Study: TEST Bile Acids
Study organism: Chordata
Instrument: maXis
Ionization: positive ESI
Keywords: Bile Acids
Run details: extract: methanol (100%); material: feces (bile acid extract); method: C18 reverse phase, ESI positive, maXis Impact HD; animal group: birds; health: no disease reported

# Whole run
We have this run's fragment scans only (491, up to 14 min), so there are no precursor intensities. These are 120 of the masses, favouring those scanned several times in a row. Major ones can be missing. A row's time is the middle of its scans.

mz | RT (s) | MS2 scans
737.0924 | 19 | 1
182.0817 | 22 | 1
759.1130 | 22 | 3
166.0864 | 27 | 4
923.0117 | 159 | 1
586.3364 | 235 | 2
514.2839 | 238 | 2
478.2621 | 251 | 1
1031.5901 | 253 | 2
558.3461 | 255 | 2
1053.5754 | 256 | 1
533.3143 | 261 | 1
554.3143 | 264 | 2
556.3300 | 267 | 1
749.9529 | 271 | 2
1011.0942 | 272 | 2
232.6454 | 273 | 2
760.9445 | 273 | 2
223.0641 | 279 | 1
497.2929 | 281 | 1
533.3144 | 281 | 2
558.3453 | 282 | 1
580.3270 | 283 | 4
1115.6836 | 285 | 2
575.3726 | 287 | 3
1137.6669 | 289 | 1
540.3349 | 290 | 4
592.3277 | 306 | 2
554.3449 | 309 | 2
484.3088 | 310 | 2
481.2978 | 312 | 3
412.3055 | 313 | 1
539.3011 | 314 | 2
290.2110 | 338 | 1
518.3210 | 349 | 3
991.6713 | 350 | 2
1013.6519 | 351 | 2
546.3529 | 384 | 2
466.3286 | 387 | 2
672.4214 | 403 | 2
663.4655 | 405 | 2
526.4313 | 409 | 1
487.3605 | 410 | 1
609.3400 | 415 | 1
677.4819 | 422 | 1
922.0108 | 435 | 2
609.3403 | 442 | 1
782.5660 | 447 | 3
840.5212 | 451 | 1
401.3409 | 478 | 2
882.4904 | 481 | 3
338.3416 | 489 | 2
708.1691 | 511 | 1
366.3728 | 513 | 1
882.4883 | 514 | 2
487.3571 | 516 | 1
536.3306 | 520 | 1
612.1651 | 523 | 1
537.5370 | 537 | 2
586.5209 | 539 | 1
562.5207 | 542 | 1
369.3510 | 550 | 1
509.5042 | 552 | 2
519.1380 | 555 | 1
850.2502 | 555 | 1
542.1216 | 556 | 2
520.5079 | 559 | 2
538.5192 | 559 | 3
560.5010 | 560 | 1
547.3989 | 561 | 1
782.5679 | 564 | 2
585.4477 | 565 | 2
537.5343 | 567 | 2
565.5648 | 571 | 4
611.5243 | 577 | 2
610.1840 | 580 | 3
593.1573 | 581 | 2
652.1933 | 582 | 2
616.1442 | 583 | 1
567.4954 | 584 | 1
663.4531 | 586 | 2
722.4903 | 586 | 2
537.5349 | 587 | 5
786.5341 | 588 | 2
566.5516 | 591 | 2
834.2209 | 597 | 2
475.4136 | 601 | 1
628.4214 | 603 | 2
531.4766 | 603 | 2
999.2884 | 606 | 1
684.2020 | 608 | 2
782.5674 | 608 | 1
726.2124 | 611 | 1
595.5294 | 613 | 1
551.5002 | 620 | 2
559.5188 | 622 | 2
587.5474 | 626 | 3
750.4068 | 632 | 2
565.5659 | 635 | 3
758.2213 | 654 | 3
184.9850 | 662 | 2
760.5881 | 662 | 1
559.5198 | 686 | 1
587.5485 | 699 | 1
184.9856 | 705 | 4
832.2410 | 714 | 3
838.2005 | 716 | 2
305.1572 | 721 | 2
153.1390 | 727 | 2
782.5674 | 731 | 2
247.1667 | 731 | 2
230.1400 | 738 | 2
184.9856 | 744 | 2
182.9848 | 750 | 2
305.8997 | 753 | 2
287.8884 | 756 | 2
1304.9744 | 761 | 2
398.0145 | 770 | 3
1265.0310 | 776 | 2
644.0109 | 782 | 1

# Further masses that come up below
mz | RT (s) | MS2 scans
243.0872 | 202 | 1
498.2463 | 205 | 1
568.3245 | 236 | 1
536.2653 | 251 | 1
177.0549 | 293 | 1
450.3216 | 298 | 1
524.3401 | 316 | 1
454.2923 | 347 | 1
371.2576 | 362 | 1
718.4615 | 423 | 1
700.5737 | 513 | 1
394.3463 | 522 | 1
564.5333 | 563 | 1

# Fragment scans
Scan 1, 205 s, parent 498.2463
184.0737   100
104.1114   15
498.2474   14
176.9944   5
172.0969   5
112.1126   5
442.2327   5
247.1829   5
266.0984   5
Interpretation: A weak lead: PC 13:1;O2, C21H40NO10P, [M+H]+. A better scan would help confirm this. Confidence 0.79.

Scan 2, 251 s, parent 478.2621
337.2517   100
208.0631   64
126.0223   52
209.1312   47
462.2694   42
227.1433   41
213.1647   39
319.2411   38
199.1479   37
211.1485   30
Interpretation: Tentatively CC(CCC(=O)NCCS(=O)(=O)O)C1CCC2C3C(O)CC4CC(=O)CCC4(C)C3CC(O)C12C or a related isomer (C26H43NO7S, [M+H-2H2O]+). Confidence 0.56.

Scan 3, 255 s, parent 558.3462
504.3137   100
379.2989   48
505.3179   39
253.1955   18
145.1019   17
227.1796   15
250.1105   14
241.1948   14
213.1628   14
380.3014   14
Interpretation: Assigned ions: 504.3137 C29H46NO4S+, 379.2989 C27H39O+, 253.1955 C19H25+, 250.1105 C10H20NO4S+, 227.1796 C17H23+, 145.1019 C11H13+. Tentatively CC(CCCC(C)C1CCC2C3C(O)CC4CC(O)CCC4(C)C3CC(O)C12C)C(=O)NCCS(=O)(=O)O or a related isomer (C29H51NO7S, [M+H]+). Confidence 0.52.
Ranked candidates for C29H51NO7S [M+H]+: CC(CCCC(C)C1CCC2C3C(O)CC4CC(O)CCC4(C)C3CC(O)C12C)C(=O)NCCS(=O)(=O)O (0.34); none of these (0.66)

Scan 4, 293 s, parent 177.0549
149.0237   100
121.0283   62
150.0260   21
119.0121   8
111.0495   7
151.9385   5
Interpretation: Fragments: 149.0237 C8H5O3+, 121.0283 C7H5O2+. [M+H-H2O]+ of C10H10O4; best candidate, uncertain: Monoethyl phthalate, CCOC(=O)c1ccccc1C(=O)O. Confidence 0.59.
Ranked candidates for C10H10O4 [M+H-H2O]+: Monoethyl phthalate, CCOC(=O)c1ccccc1C(=O)O (0.59); none of these (0.41)

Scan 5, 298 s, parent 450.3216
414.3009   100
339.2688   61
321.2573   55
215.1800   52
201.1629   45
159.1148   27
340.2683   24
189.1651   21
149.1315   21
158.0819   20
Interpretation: Fragments: 414.3009 C26H40NO3+, 339.2688 C24H35O+. Likely Glycoursodeoxycholic acid, CC(CCC(=O)NCC(=O)O)C1CCC2C3C(O)CC4CC(O)CCC4(C)C3CCC12C (C26H43NO5, [M+H]+). Confidence 0.83.
Ranked candidates for C26H43NO5 [M+H]+: Glycoursodeoxycholic acid, CC(CCC(=O)NCC(=O)O)C1CCC2C3C(O)CC4CC(O)CCC4(C)C3CCC12C (0.83); glycodeoxycholic acid, CC(CCC(=O)NCC(=O)O)C1CCC2C3CCC4CC(O)CCC4(C)C3CC(O)C12C (0.03); none of these (0.14)

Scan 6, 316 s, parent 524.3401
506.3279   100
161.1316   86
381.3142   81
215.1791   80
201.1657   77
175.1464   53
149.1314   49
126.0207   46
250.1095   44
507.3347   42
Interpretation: Peaks explained: 506.3279 C29H48NO4S+, 381.3142 C27H41O+, 215.1791 C16H23+, 161.1316 C12H17+. Tentatively 3alpha,7alpha-dihydroxy-5beta-cholestan-26-oyl taurine, CC(CCCC(C)C1CCC2C3C(O)CC4CC(O)CCC4(C)C3CCC12C)C(=O)NCCS(=O)(=O)O or a related isomer (C29H51NO6S, [M+H-H2O]+). Confidence 0.51.
Ranked candidates for C29H51NO6S [M+H-H2O]+: 3alpha,7alpha-dihydroxy-5beta-cholestan-26-oyl taurine, CC(CCCC(C)C1CCC2C3C(O)CC4CC(O)CCC4(C)C3CCC12C)C(=O)NCCS(=O)(=O)O (0.41); none of these (0.59)

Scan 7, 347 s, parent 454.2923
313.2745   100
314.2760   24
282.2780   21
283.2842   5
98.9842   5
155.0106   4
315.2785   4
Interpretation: Assigned ions: 313.2745 C19H37O3+, 282.2780 C18H36NO+, 155.0106 C3H8O5P+, 98.9842 H4O4P+. lysophosphatidylethanolamine; LPE 16:0; C21H44NO7P; [M+H]+.

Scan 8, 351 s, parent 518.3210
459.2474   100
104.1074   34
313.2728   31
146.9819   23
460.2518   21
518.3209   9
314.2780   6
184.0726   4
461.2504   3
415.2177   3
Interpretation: The precursor loses C3H9N (trimethylamine) to 459.2474. Diagnostic: 104.1074 choline. Level 3: C24H50NO7P | [M+Na]+ | LPC 16:0 or isomer.

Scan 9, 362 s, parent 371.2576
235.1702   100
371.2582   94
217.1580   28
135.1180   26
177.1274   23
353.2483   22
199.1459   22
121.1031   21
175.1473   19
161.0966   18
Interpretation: Losses: H2O (water) to 353.2483. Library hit: CC(CCC(=O)O)C1CCC2C3=CC=C4CC(=O)CCC4(C)C3CCC21C; C24H34O3; [M+H]+.

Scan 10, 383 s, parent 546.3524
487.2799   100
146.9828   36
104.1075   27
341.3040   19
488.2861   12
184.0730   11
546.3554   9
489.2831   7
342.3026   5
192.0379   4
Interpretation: Neutral losses: C3H9N (trimethylamine) to 487.2799. Marker ions: 104.1075 choline. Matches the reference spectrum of LPC 18:0: C26H54NO7P, ion [M+Na]+.

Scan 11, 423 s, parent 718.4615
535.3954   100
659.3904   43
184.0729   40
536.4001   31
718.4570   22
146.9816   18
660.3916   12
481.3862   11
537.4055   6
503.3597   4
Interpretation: Peaks explained: 659.3904 C32H61NaO10P+, 535.3954 C30H56NaO6+, 481.3862 C27H54NaO5+, 146.9816 C2H5NaO4P+. Tentatively CCCCCCCCCCCCCCCC(=O)OCC(COP(=O)(O)OCC[N+](C)(C)C)OC(=O)CCCCCCCC(OC)OC or a related isomer (C35H70NO10P, [M+Na]+). Confidence 0.54.

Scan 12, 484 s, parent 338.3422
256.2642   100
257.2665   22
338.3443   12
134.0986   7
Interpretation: Tentatively N-cyclohexylhexadecanamide, CCCCCCCCCCCCCCCC(=O)NC1CCCCC1 or a related isomer (C22H43NO, [M+H]+). A better scan would help confirm this. Confidence 0.67.

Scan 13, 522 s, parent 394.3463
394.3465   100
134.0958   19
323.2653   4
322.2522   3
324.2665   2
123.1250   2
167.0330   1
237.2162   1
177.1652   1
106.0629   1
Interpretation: Tentatively DODPA, CC(C)(C)CC(C)(C)c1ccc(Nc2ccc(C(C)(C)CC(C)(C)C)cc2)cc1 or a related isomer (C28H43N, [M+H]+). A better scan would help confirm this. Confidence 0.55.
Ranked candidates for C28H43N [M+H]+: DODPA, CC(C)(C)CC(C)(C)c1ccc(Nc2ccc(C(C)(C)CC(C)(C)C)cc2)cc1 (0.43); CCCCCC(C)(C)c1ccc(Nc2ccc(C(C)(C)CCCCC)cc2)cc1 (0.14); CCC(C)(C)C(C)(C)c1ccc(Nc2ccc(C(C)(C)C(C)(C)CC)cc2)cc1 (0.06); CC(C)CCC(C)(C)c1ccc(Nc2ccc(C(C)(C)CC(C)(C)C)cc2)cc1 (0.03); none of these (0.34)

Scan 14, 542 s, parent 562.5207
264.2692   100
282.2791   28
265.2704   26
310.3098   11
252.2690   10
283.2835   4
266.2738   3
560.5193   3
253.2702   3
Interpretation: Lipid: Cer 18:1;O2/18:2 (C36H67NO3, [M+H]+).

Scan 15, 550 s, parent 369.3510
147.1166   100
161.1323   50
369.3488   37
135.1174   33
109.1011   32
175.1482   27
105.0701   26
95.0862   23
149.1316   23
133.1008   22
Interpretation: Fragments: 175.1482 C13H19+, 161.1323 C12H17+, 147.1166 C11H15+, 135.1174 C10H15+, 109.1011 C8H13+, 105.0701 C8H9+. [M+H-H2O]+ of C27H46O; best candidate, uncertain: Cholesterol, CC(C)CCCC(C)C1CCC2C3CC=C4CC(O)CCC4(C)C3CCC12C. Confidence 0.59.
Ranked candidates for C27H46O [M+H-H2O]+: Cholesterol, CC(C)CCCC(C)C1CCC2C3CC=C4CC(O)CCC4(C)C3CCC12C (0.59); none of these (0.41)

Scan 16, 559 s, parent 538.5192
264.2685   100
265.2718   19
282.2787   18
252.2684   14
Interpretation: Fragments: 282.2787 C18H36NO+, 264.2685 C18H34N+. ceramide; Cer 18:1;O2/16:0; C34H67NO3; [M+H]+.

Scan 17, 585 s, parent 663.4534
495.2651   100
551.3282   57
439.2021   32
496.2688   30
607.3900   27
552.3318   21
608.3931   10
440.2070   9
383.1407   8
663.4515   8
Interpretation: Losses: C4H8 (butene) to 607.3900. Tris(2,4-di-tert-butylphenyl)phosphate, C42H63O4P, [M+H]+, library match (level 2). SMILES CC(C)(C)c1ccc(OP(=O)(Oc2ccc(C(C)(C)C)cc2C(C)(C)C)Oc2ccc(C(C)(C)C)cc2C(C)(C)C)c(C(C)(C)C)c1

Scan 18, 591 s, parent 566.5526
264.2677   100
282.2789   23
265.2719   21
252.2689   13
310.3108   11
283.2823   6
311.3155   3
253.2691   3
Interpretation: Fragments: 282.2789 C18H36NO+, 264.2677 C18H34N+, 252.2689 C17H34N+. Lipid: Cer 18:1;O2/18:0 (C36H71NO3, [M+H]+).

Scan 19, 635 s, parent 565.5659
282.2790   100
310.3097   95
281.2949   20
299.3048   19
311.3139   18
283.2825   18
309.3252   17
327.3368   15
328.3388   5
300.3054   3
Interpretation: Fragments: 310.3097 C20H40NO+, 282.2790 C18H36NO+, 281.2949 C18H37N2+. Likely N-[2-(hexadecanoylamino)ethyl]octadecanamide, CCCCCCCCCCCCCCCCCC(=O)NCCNC(=O)CCCCCCCCCCCCCCC or a close isomer (C36H72N2O2, [M+H]+). Confidence 0.73.

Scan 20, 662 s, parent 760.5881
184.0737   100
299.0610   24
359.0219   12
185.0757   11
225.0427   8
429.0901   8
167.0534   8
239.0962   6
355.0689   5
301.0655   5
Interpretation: Level 3: PC 34:1 | C42H82NO8P | [M+H]+.

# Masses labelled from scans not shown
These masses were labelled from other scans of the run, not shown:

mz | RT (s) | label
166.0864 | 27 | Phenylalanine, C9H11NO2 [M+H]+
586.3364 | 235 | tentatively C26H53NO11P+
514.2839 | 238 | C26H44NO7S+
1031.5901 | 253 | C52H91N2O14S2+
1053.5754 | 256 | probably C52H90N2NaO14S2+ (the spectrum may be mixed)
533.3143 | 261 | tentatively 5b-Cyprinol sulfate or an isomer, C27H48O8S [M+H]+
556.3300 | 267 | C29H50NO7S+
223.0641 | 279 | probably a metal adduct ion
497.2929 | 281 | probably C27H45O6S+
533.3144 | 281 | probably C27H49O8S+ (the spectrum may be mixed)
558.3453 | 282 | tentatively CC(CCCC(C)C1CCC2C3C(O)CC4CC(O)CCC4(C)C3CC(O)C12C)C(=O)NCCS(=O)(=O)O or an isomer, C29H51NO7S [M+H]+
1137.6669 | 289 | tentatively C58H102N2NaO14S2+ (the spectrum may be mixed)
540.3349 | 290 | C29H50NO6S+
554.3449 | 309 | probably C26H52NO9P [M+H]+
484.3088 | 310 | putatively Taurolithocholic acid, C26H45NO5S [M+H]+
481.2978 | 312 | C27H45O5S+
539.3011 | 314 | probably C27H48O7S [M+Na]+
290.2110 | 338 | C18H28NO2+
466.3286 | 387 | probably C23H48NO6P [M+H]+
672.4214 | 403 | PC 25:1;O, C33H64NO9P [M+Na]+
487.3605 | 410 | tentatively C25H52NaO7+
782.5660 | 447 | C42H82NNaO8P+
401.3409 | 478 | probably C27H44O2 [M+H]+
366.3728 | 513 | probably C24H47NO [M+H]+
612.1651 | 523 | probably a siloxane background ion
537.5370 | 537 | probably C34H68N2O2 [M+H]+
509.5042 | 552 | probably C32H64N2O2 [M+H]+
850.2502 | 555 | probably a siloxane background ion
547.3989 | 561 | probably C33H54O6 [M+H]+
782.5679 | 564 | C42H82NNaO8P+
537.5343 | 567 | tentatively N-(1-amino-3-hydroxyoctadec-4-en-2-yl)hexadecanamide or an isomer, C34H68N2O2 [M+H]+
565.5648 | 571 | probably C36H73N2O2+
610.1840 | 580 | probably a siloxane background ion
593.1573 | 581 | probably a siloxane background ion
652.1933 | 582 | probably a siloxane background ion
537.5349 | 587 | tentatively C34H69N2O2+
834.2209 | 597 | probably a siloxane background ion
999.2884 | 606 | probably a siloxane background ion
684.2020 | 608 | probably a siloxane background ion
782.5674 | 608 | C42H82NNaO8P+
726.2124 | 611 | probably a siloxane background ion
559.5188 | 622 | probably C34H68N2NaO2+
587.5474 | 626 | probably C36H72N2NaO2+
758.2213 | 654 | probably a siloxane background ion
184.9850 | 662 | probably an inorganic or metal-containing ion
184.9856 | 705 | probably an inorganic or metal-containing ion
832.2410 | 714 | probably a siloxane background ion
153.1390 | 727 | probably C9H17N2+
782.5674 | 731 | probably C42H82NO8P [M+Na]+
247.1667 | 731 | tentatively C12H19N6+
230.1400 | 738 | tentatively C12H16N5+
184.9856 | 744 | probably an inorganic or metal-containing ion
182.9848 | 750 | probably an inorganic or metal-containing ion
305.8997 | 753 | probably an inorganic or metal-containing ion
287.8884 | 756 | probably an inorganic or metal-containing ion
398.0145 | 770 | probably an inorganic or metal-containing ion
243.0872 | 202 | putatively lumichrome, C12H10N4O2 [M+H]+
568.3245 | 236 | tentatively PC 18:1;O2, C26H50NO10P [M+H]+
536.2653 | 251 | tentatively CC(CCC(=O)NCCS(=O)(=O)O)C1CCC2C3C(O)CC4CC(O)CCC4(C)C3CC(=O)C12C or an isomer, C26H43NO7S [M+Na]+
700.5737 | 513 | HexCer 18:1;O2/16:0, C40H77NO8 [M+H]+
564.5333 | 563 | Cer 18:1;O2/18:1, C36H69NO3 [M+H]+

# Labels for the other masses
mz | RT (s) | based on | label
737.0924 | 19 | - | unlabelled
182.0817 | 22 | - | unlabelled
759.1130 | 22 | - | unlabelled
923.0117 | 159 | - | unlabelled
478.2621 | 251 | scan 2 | tentatively CC(CCC(=O)NCCS(=O)(=O)O)C1CCC2C3C(O)CC4CC(=O)CCC4(C)C3CC(O)C12C or an isomer, C26H43NO7S [M+H-2H2O]+
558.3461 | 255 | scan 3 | tentatively CC(CCCC(C)C1CCC2C3C(O)CC4CC(O)CCC4(C)C3CC(O)C12C)C(=O)NCCS(=O)(=O)O or an isomer, C29H51NO7S [M+H]+
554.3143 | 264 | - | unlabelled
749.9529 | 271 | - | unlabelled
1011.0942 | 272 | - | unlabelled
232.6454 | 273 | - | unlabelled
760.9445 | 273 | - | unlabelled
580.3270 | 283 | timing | probably [M+Na]+ of the molecule that gives 558.3453 (C29H51NO7S)
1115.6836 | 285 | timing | probably [2M+H]+ of the molecule that gives 558.3453 (C29H51NO7S)
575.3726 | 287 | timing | probably [M+NH4]+ of the molecule that gives 558.3453 (C29H51NO7S)
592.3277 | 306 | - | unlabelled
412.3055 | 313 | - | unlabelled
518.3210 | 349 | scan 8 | tentatively LPC 16:0 or an isomer, C24H50NO7P [M+Na]+
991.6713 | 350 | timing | probably [2M+H]+ of the molecule that gives 518.3210 (tentatively LPC 16:0 or an isomer)
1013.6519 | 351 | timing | probably [2M+Na]+ of the molecule that gives 518.3210 (tentatively LPC 16:0 or an isomer)
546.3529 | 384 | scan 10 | putatively LPC 18:0, C26H54NO7P [M+Na]+
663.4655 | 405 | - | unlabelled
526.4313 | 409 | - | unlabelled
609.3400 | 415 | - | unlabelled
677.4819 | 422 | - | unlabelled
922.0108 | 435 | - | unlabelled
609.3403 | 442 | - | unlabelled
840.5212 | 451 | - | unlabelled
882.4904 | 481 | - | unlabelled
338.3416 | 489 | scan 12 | tentatively N-cyclohexylhexadecanamide or an isomer, C22H43NO [M+H]+, usually a lab contaminant
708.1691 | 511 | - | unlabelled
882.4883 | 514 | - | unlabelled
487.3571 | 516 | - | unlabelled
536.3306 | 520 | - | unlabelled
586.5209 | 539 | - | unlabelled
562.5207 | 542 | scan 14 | Cer 18:1;O2/18:2, C36H67NO3 [M+H]+
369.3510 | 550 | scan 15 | tentatively Cholesterol, C27H46O [M+H-H2O]+
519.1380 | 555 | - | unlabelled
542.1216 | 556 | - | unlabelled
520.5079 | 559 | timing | probably [M+H-H2O]+ of the molecule that gives 538.5192 (Cer 18:1;O2/16:0)
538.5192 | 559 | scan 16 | Cer 18:1;O2/16:0, C34H67NO3 [M+H]+
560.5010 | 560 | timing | probably [M+Na]+ of the molecule that gives 538.5192 (Cer 18:1;O2/16:0)
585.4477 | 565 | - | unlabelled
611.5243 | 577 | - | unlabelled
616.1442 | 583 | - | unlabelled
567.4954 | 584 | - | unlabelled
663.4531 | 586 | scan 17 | putatively Tris(2,4-di-tert-butylphenyl)phosphate, C42H63O4P [M+H]+, usually a lab contaminant
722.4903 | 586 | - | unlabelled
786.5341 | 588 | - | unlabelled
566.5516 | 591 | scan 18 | Cer 18:1;O2/18:0, C36H71NO3 [M+H]+
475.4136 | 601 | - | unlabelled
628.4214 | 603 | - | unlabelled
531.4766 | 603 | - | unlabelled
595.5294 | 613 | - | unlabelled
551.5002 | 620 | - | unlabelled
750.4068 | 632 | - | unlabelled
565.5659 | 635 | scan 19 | likely N-[2-(hexadecanoylamino)ethyl]octadecanamide or an isomer, C36H72N2O2 [M+H]+, usually a lab contaminant
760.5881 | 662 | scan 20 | PC 34:1, C42H82NO8P [M+H]+
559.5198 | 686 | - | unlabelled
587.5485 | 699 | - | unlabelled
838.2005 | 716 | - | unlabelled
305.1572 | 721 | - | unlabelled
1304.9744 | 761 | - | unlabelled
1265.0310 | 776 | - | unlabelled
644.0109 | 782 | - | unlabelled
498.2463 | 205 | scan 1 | tentatively PC 13:1;O2, C21H40NO10P [M+H]+
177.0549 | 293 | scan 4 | tentatively Monoethyl phthalate, C10H10O4 [M+H-H2O]+, usually a lab contaminant
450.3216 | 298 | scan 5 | likely Glycoursodeoxycholic acid, C26H43NO5 [M+H]+
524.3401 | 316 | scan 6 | tentatively 3alpha,7alpha-dihydroxy-5beta-cholestan-26-oyl taurine or an isomer, C29H51NO6S [M+H-H2O]+
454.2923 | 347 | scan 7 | LPE 16:0, C21H44NO7P [M+H]+
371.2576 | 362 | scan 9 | putatively CC(CCC(=O)O)C1CCC2C3=CC=C4CC(=O)CCC4(C)C3CCC21C, C24H34O3 [M+H]+
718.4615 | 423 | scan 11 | tentatively CCCCCCCCCCCCCCCC(=O)OCC(COP(=O)(O)OCC[N+](C)(C)C)OC(=O)CCCCCCCC(OC)OC or an isomer, C35H70NO10P [M+Na]+
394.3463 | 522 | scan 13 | tentatively DODPA or an isomer, C28H43N [M+H]+, usually a lab contaminant

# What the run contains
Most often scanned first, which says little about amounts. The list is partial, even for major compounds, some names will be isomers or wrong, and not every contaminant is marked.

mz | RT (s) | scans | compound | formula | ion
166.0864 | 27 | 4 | Phenylalanine | C9H11NO2 | [M+H]+
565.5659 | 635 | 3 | likely N-[2-(hexadecanoylamino)ethyl]octadecanamide or an isomer, usually a lab contaminant | C36H72N2O2 | [M+H]+
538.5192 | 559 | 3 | Cer 18:1;O2/16:0 | C34H67NO3 | [M+H]+
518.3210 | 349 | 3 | tentatively LPC 16:0 or an isomer | C24H50NO7P | [M+Na]+
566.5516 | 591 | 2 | Cer 18:1;O2/18:0 | C36H71NO3 | [M+H]+
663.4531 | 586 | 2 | putatively Tris(2,4-di-tert-butylphenyl)phosphate, usually a lab contaminant | C42H63O4P | [M+H]+
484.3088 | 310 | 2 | putatively Taurolithocholic acid | C26H45NO5S | [M+H]+
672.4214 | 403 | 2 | PC 25:1;O | C33H64NO9P | [M+Na]+
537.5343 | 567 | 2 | tentatively N-(1-amino-3-hydroxyoctadec-4-en-2-yl)hexadecanamide or an isomer | C34H68N2O2 | [M+H]+
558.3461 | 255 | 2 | tentatively CC(CCCC(C)C1CCC2C3C(O)CC4CC(O)CCC4(C)C3CC(O)C12C)C(=O)NCCS(=O)(=O)O or an isomer | C29H51NO7S | [M+H]+
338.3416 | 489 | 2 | tentatively N-cyclohexylhexadecanamide or an isomer, usually a lab contaminant | C22H43NO | [M+H]+
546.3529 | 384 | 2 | putatively LPC 18:0 | C26H54NO7P | [M+Na]+
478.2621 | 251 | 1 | tentatively CC(CCC(=O)NCCS(=O)(=O)O)C1CCC2C3C(O)CC4CC(=O)CCC4(C)C3CC(O)C12C or an isomer | C26H43NO7S | [M+H-2H2O]+
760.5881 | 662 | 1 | PC 34:1 | C42H82NO8P | [M+H]+
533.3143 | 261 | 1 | tentatively 5b-Cyprinol sulfate or an isomer | C27H48O8S | [M+H]+
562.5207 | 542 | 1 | Cer 18:1;O2/18:2 | C36H67NO3 | [M+H]+
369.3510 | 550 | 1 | tentatively Cholesterol | C27H46O | [M+H-H2O]+
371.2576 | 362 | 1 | putatively CC(CCC(=O)O)C1CCC2C3=CC=C4CC(=O)CCC4(C)C3CCC21C | C24H34O3 | [M+H]+
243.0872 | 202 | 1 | putatively lumichrome | C12H10N4O2 | [M+H]+
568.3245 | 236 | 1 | tentatively PC 18:1;O2 | C26H50NO10P | [M+H]+
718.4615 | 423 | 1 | tentatively CCCCCCCCCCCCCCCC(=O)OCC(COP(=O)(O)OCC[N+](C)(C)C)OC(=O)CCCCCCCC(OC)OC or an isomer | C35H70NO10P | [M+Na]+
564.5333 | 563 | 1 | Cer 18:1;O2/18:1 | C36H69NO3 | [M+H]+
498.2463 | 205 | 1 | tentatively PC 13:1;O2 | C21H40NO10P | [M+H]+
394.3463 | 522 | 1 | tentatively DODPA or an isomer, usually a lab contaminant | C28H43N | [M+H]+
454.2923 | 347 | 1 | LPE 16:0 | C21H44NO7P | [M+H]+
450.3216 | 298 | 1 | likely Glycoursodeoxycholic acid | C26H43NO5 | [M+H]+
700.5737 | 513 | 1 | HexCer 18:1;O2/16:0 | C40H77NO8 | [M+H]+
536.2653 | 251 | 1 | tentatively CC(CCC(=O)NCCS(=O)(=O)O)C1CCC2C3C(O)CC4CC(O)CCC4(C)C3CC(=O)C12C or an isomer | C26H43NO7S | [M+Na]+
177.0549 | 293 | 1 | tentatively Monoethyl phthalate, usually a lab contaminant | C10H10O4 | [M+H-H2O]+
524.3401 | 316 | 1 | tentatively 3alpha,7alpha-dihydroxy-5beta-cholestan-26-oyl taurine or an isomer | C29H51NO6S | [M+H-H2O]+